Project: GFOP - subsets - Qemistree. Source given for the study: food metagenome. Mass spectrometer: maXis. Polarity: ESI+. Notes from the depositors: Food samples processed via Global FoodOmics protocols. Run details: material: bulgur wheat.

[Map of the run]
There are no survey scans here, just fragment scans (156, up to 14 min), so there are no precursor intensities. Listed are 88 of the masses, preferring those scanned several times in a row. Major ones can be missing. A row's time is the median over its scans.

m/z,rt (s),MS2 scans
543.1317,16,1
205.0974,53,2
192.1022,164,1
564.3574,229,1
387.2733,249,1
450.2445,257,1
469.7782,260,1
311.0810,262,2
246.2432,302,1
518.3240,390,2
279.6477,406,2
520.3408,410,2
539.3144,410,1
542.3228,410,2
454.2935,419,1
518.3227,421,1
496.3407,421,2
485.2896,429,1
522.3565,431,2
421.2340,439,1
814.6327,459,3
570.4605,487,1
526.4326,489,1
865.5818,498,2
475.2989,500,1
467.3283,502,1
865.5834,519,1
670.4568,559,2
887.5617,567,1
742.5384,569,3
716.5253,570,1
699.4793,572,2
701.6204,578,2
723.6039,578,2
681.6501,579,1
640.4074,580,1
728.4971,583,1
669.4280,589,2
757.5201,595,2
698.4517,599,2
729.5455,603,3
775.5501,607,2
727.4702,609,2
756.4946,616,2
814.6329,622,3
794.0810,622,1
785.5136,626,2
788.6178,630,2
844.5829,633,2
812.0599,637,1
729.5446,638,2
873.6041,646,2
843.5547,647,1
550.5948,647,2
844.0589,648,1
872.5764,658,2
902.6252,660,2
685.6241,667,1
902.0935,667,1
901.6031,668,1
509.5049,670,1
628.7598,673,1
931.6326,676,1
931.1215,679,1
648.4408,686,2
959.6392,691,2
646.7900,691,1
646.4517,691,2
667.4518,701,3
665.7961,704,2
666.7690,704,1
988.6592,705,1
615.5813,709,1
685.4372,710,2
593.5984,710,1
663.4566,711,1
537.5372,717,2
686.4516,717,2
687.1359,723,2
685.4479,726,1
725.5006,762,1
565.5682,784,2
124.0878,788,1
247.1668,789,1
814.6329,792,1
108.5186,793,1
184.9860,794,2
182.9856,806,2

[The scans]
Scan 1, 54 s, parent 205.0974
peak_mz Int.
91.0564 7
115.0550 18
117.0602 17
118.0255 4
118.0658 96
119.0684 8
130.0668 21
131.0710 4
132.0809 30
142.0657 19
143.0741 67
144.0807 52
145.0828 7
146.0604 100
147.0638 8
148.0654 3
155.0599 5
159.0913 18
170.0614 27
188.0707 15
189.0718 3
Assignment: Level 2: Tryptophan | C11H12N2O2 | [M+H]+ | NC(Cc1c[nH]c2ccccc12)C(=O)O.
Annotated peaks:
  m/z 188.0707 C11H10NO2+
  m/z 170.0614 C11H8NO+
  m/z 146.0604 C9H8NO+
  m/z 144.0807 C10H10N+
  m/z 143.0741 C10H9N+•
  m/z 142.0657 C10H8N+
  m/z 132.0809 C9H10N+ (piece *Cc1c[nH]c2ccccc12)
  m/z 130.0668 C9H8N+ indolylmethyl (quinolinium)
  m/z 118.0658 C8H8N+ (piece *c1c[nH]c2ccccc12)
  m/z 115.0550 C9H7+

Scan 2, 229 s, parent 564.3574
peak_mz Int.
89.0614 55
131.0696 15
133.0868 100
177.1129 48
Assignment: C24H50O13, seen as [M+NH4]+; assigned to dodecaethylene glycol, OCCOCCOCCOCCOCCOCCOCCOCCOCCOCCOCCOCCO.
Annotated peaks:
  m/z 177.1129 C8H17O4+ (piece *CCOCCOCCOCCO)
  m/z 133.0868 C6H13O3+ (piece *CCOCCOCCO)
Chance of each structure for C24H50O13 [M+NH4]+:
  0.95 dodecaethylene glycol, OCCOCCOCCOCCOCCOCCOCCOCCOCCOCCOCCOCCO
  0.05 not listed

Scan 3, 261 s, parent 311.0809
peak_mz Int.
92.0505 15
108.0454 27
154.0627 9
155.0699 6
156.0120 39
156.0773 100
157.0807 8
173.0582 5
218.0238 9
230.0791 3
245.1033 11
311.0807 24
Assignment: [M+H]+ of C12H14N4O4S, probably Sulfadimethoxine, COc1cc(NS(=O)(=O)c2ccc(N)cc2)nc(OC)n1. Class: Benzene and substituted derivatives.
Annotated peaks:
  m/z 311.0807 C12H15N4O4S+ precursor
  m/z 245.1033 C12H13N4O2+
  m/z 218.0238 C6H8N3O4S+ (piece *S(=O)(=O)Nc1cc(OC)nc(OC)n1)
  m/z 156.0773 C6H10N3O2+ (piece *Nc1cc(OC)nc(OC)n1)
  m/z 156.0120 C6H6NO2S+ (piece *S(=O)(=O)c1ccc(N)cc1)
  m/z 154.0627 C6H8N3O2+ (piece *Nc1cc(OC)nc(OC)n1)
  m/z 108.0454 C6H6NO+
  m/z 92.0505 C6H6N+ (piece *c1ccc(N)cc1)
Chance of each structure for C12H14N4O4S [M+H]+:
  0.79 Sulfadimethoxine, COc1cc(NS(=O)(=O)c2ccc(N)cc2)nc(OC)n1
  0.09 sulphamoprine, COc1cc(OC)nc(NS(=O)(=O)c2ccc(N)cc2)n1
  0.05 Sulfadoxine, COc1ncnc(NS(=O)(=O)c2ccc(N)cc2)c1OC
  0.07 not listed

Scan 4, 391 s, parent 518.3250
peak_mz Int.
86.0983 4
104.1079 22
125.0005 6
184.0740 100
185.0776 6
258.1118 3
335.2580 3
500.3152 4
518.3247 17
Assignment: lysophosphatidylcholine; LPC 18:3; C26H48NO7P; [M+H]+. Double-bond position and branching are not determined.
Annotated peaks:
  m/z 518.3247 C26H49NO7P+ precursor
  m/z 184.0740 C5H15NO4P+
  m/z 125.0005 C2H6O4P+
  m/z 104.1079 C5H14NO+

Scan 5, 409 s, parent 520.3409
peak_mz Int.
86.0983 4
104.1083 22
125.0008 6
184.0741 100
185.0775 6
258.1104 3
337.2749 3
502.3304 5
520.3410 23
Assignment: LPC 18:2, C26H50NO7P, [M+H]+; lysophosphatidylcholine by its class-specific fragments.
Annotated peaks:
  m/z 520.3410 C26H51NO7P+ precursor
  m/z 502.3304 C26H49NO6P+
  m/z 184.0741 C5H15NO4P+
  m/z 125.0008 C2H6O4P+
  m/z 104.1083 C5H14NO+

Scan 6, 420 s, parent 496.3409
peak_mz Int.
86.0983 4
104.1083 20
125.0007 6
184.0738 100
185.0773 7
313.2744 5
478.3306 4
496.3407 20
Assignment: Level 3: LPC 16:0 | C24H50NO7P | [M+H]+. The spectrum gives chain length, not branching or attachment site.
Annotated peaks:
  m/z 496.3407 C24H51NO7P+ precursor
  m/z 478.3306 C24H49NO6P+
  m/z 313.2744 C19H37O3+
  m/z 184.0738 C5H15NO4P+
  m/z 125.0007 C2H6O4P+
  m/z 104.1083 C5H14NO+

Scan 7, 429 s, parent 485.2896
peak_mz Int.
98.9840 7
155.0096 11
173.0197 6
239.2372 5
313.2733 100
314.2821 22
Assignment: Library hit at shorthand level: LPG 16:0 | C22H45O9P | [M+H]+. The spectrum gives chain length, not branching or attachment site.
Annotated peaks:
  m/z 239.2372 C16H31O+

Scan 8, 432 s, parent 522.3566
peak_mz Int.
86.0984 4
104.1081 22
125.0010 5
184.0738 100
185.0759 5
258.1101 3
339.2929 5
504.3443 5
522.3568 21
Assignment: Level 3: LPC 18:1 | C26H52NO7P | [M+H]+.
Annotated peaks:
  m/z 522.3568 C26H53NO7P+ precursor
  m/z 339.2929 C21H39O3+
  m/z 184.0738 C5H15NO4P+
  m/z 125.0010 C2H6O4P+
  m/z 104.1081 C5H14NO+

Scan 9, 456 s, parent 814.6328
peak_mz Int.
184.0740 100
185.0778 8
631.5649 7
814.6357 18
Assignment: phosphatidylcholine; PC 38:2; C46H88NO8P; [M+H]+.
Annotated peaks:
  m/z 814.6357 C46H89NO8P+ precursor
  m/z 184.0740 C5H15NO4P+

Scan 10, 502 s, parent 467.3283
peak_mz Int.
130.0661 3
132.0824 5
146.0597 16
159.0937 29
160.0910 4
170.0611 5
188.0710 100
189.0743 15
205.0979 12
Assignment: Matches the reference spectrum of FA 18:2 amide of tryptophan: C29H42N2O3, ion [M+H]+.
Annotated peaks:
  m/z 205.0979 C11H13N2O2+
  m/z 188.0710 C11H10NO2+
  m/z 170.0611 C11H8NO+
  m/z 132.0824 C9H10N+
  m/z 130.0661 C9H8N+

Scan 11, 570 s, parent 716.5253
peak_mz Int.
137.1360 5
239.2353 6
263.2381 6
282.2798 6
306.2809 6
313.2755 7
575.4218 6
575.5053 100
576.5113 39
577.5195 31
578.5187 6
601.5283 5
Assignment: Lipid: PE 34:2 (C39H74NO8P, [M+H]+). Sum composition; the individual chains are not resolved.
Annotated peaks:
  m/z 577.5195 C37H69O4+
  m/z 575.5053 C37H67O4+
  m/z 313.2755 C19H37O3+
  m/z 306.2809 C20H36NO+
  m/z 282.2798 C18H36NO+
  m/z 263.2381 C18H31O+

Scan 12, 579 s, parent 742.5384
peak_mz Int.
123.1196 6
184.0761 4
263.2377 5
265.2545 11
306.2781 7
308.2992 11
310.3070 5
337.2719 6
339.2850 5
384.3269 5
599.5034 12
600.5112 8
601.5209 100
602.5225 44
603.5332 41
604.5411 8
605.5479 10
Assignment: Fragments are those of a phosphatidylethanolamine. Mass fits PE 36:3, C41H76NO8P, as [M+H]+. Sum composition; the individual chains are not resolved.
Annotated peaks:
  m/z 601.5209 C39H69O4+
  m/z 599.5034 C39H67O4+
  m/z 384.3269 C26H42NO+
  m/z 265.2545 C18H33O+
  m/z 263.2377 C18H31O+

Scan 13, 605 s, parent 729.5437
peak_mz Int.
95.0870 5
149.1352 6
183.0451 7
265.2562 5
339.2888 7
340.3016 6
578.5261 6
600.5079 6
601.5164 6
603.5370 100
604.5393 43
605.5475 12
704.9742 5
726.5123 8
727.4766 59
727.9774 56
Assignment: Tentatively CCCCCC=CCC=CCCCCCCCC(=O)OC(COC(=O)CCCCCCCCCCCCCCCCC)COP(=O)(O)OCC or a related isomer (C41H77O8P, [M+H]+).
Annotated peaks:
  m/z 603.5370 C39H71O4+
  m/z 183.0451 C12H7O2+
  m/z 95.0870 C7H11+

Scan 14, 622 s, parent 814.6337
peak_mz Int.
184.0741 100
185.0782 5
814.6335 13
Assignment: PC 38:2, C46H88NO8P, [M+H]+; phosphatidylcholine by its class-specific fragments. Sum composition; the individual chains are not resolved.
Annotated peaks:
  m/z 814.6335 C46H89NO8P+ precursor
  m/z 184.0741 C5H15NO4P+

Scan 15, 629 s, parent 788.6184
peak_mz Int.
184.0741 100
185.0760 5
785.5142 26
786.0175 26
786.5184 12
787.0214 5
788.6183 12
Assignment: Lipid: PC 36:1 (C44H86NO8P, [M+H]+). Only the total of carbons and double bonds is known.
Annotated peaks:
  m/z 788.6183 C44H87NO8P+ precursor
  m/z 184.0741 C5H15NO4P+

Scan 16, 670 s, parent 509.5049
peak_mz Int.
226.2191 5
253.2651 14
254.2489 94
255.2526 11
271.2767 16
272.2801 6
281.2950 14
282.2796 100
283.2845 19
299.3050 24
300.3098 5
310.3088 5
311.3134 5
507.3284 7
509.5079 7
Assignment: Tentatively N-[2-(tetradecanoylamino)ethyl]hexadecanamide, CCCCCCCCCCCCCCCC(=O)NCCNC(=O)CCCCCCCCCCCCC or a related isomer (C32H64N2O2, [M+H]+).
Annotated peaks:
  m/z 509.5079 C32H65N2O2+ precursor
  m/z 282.2796 C18H36NO+
  m/z 281.2950 C18H37N2+
  m/z 271.2767 C16H35N2O+
  m/z 254.2489 C16H32NO+
  m/z 253.2651 C16H33N2+
  m/z 226.2191 C14H28NO+

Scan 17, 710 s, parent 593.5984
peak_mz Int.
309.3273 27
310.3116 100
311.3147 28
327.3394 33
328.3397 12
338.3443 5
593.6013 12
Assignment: [M+H]+ of C38H76N2O2; probably CCCCCCCCCCCCCCCCCC(=O)NCCNC(=O)CCCCCCCCCCCCCCCCC or a near isomer.
Annotated peaks:
  m/z 593.6013 C38H77N2O2+ precursor
  m/z 338.3443 C22H44NO+
  m/z 327.3394 C20H43N2O+
  m/z 310.3116 C20H40NO+
  m/z 309.3273 C20H41N2+

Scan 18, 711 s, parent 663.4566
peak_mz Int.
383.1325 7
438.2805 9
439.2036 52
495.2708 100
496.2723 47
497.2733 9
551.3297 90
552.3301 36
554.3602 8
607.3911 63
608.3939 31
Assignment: [M+H]+, C42H63O4P, CC(C)(C)c1ccc(OP(=O)(Oc2ccc(C(C)(C)C)cc2C(C)(C)C)Oc2ccc(C(C)(C)C)cc2C(C)(C)C)c(C(C)(C)C)c1, Tris(2,4-di-tert-butylphenyl)phosphate [level 2] No standard was run, so an isomer is possible.
Annotated peaks:
  m/z 607.3911 C38H56O4P+
  m/z 551.3297 C34H48O4P+
  m/z 495.2708 C30H40O4P+
  m/z 439.2036 C26H32O4P+

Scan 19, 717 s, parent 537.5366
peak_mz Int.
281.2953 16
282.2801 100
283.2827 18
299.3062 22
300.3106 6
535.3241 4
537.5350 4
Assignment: Tentatively N-[2-(hexadecanoylamino)ethyl]hexadecanamide, CCCCCCCCCCCCCCCC(=O)NCCNC(=O)CCCCCCCCCCCCCCC or a related isomer (C34H68N2O2, [M+H]+).
Annotated peaks:
  m/z 537.5350 C34H69N2O2+ precursor
  m/z 299.3062 C18H39N2O+
  m/z 282.2801 C18H36NO+
  m/z 281.2953 C18H37N2+

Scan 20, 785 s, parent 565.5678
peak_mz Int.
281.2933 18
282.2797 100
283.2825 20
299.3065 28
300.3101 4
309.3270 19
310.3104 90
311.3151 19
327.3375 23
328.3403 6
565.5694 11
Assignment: Tentatively N-[2-(hexadecanoylamino)ethyl]octadecanamide, CCCCCCCCCCCCCCCCCC(=O)NCCNC(=O)CCCCCCCCCCCCCCC or a related isomer (C36H72N2O2, [M+H]+).
Annotated peaks:
  m/z 565.5694 C36H73N2O2+ precursor
  m/z 327.3375 C20H43N2O+
  m/z 310.3104 C20H40NO+
  m/z 309.3270 C20H41N2+
  m/z 299.3065 C18H39N2O+
  m/z 282.2797 C18H36NO+

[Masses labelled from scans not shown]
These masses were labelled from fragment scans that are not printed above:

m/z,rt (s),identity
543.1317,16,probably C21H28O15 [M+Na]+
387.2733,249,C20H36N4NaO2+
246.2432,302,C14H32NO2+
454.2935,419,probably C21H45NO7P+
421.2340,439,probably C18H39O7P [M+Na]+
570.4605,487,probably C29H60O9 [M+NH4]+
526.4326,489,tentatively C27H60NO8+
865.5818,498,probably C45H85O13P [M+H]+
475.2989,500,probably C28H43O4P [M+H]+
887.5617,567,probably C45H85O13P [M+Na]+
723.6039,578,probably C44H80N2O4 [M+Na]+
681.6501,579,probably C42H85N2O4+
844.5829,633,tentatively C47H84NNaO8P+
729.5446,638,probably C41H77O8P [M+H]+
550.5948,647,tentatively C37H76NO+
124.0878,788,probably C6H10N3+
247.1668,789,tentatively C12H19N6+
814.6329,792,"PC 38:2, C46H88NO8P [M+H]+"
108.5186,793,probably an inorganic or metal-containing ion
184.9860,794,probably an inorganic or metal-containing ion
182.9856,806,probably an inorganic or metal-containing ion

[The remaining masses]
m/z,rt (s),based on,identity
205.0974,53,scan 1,"putatively Tryptophan, C11H12N2O2 [M+H]+"
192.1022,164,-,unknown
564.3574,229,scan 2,"dodecaethylene glycol, C24H50O13 [M+NH4]+, usually a lab contaminant"
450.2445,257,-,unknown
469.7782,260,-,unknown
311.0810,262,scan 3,"likely Sulfadimethoxine, C12H14N4O4S [M+H]+, often an added standard"
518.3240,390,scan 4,"LPC 18:3, C26H48NO7P [M+H]+"
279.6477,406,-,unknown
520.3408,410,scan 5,"LPC 18:2, C26H50NO7P [M+H]+"
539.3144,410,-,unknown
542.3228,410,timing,probably [M+Na]+ of the molecule that gives 520.3408 (LPC 18:2)
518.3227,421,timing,probably [M+Na]+ of the molecule that gives 496.3407 (LPC 16:0)
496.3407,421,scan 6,"LPC 16:0, C24H50NO7P [M+H]+"
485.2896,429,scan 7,"putatively LPG 16:0, C22H45O9P [M+H]+"
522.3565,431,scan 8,"LPC 18:1, C26H52NO7P [M+H]+"
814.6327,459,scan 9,"PC 38:2, C46H88NO8P [M+H]+"
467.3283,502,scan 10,"putatively FA 18:2 amide of tryptophan, C29H42N2O3 [M+H]+"
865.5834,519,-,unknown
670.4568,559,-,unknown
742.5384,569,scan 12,"PE 36:3, C41H76NO8P [M+H]+"
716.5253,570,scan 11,"PE 34:2, C39H74NO8P [M+H]+"
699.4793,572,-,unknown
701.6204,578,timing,probably [M+H]+ of the molecule that gives 723.6039 (C44H80N2O4)
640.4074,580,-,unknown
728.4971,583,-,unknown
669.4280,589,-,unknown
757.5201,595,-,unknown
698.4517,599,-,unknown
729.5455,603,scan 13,"tentatively CCCCCC=CCC=CCCCCCCCC(=O)OC(COC(=O)CCCCCCCCCCCCCCCCC)COP(=O)(O)OCC or an isomer, C41H77O8P [M+H]+"
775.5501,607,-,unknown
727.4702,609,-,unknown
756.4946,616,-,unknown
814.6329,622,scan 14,"PC 38:2, C46H88NO8P [M+H]+"
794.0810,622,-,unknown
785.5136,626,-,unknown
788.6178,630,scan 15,"PC 36:1, C44H86NO8P [M+H]+"
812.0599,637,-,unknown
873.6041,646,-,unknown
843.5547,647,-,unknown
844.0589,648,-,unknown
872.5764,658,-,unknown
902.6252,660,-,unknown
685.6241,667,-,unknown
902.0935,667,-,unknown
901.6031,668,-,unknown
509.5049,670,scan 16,"tentatively N-[2-(tetradecanoylamino)ethyl]hexadecanamide or an isomer, C32H64N2O2 [M+H]+, usually a lab contaminant"
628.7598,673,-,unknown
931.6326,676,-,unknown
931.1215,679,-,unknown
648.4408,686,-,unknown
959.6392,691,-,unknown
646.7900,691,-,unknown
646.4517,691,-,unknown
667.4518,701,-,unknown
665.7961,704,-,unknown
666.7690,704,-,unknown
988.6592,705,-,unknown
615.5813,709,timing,"probably [M+Na]+ of the molecule that gives 593.5984 (C38H76N2O2), usually a lab contaminant"
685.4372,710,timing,"probably [M+Na]+ of the molecule that gives 663.4566 (putatively Tris(2,4-di-tert-butylphenyl)phosphate), usually a lab contaminant"
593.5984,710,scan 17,"likely CCCCCCCCCCCCCCCCCC(=O)NCCNC(=O)CCCCCCCCCCCCCCCCC or an isomer, C38H76N2O2 [M+H]+, usually a lab contaminant"
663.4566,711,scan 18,"putatively Tris(2,4-di-tert-butylphenyl)phosphate, C42H63O4P [M+H]+, usually a lab contaminant"
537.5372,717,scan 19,"tentatively N-[2-(hexadecanoylamino)ethyl]hexadecanamide or an isomer, C34H68N2O2 [M+H]+, usually a lab contaminant"
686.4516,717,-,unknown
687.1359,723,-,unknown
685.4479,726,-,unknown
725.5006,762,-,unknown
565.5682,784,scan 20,"tentatively N-[2-(hexadecanoylamino)ethyl]octadecanamide or an isomer, C36H72N2O2 [M+H]+, usually a lab contaminant"

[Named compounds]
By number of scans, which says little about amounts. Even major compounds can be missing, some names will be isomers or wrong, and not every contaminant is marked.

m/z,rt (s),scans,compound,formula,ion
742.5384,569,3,PE 36:3,C41H76NO8P,[M+H]+
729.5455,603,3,tentatively CCCCCC=CCC=CCCCCCCCC(=O)OC(COC(=O)CCCCCCCCCCCCCCCCC)COP(=O)(O)OCC or an isomer,C41H77O8P,[M+H]+
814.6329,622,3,PC 38:2,C46H88NO8P,[M+H]+
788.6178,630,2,PC 36:1,C44H86NO8P,[M+H]+
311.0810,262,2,"likely Sulfadimethoxine, often an added standard",C12H14N4O4S,[M+H]+
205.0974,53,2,putatively Tryptophan,C11H12N2O2,[M+H]+
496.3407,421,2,LPC 16:0,C24H50NO7P,[M+H]+
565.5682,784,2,"tentatively N-[2-(hexadecanoylamino)ethyl]octadecanamide or an isomer, usually a lab contaminant",C36H72N2O2,[M+H]+
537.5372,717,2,"tentatively N-[2-(hexadecanoylamino)ethyl]hexadecanamide or an isomer, usually a lab contaminant",C34H68N2O2,[M+H]+
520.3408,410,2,LPC 18:2,C26H50NO7P,[M+H]+
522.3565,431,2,LPC 18:1,C26H52NO7P,[M+H]+
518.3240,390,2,LPC 18:3,C26H48NO7P,[M+H]+
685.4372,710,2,"putatively Tris(2,4-di-tert-butylphenyl)phosphate, usually a lab contaminant",C42H63O4P,probably [M+Na]+
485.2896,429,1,putatively LPG 16:0,C22H45O9P,[M+H]+
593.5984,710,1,"likely CCCCCCCCCCCCCCCCCC(=O)NCCNC(=O)CCCCCCCCCCCCCCCCC or an isomer, usually a lab contaminant",C38H76N2O2,[M+H]+
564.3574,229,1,"dodecaethylene glycol, usually a lab contaminant",C24H50O13,[M+NH4]+
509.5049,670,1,"tentatively N-[2-(tetradecanoylamino)ethyl]hexadecanamide or an isomer, usually a lab contaminant",C32H64N2O2,[M+H]+
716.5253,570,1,PE 34:2,C39H74NO8P,[M+H]+
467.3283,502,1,putatively FA 18:2 amide of tryptophan,C29H42N2O3,[M+H]+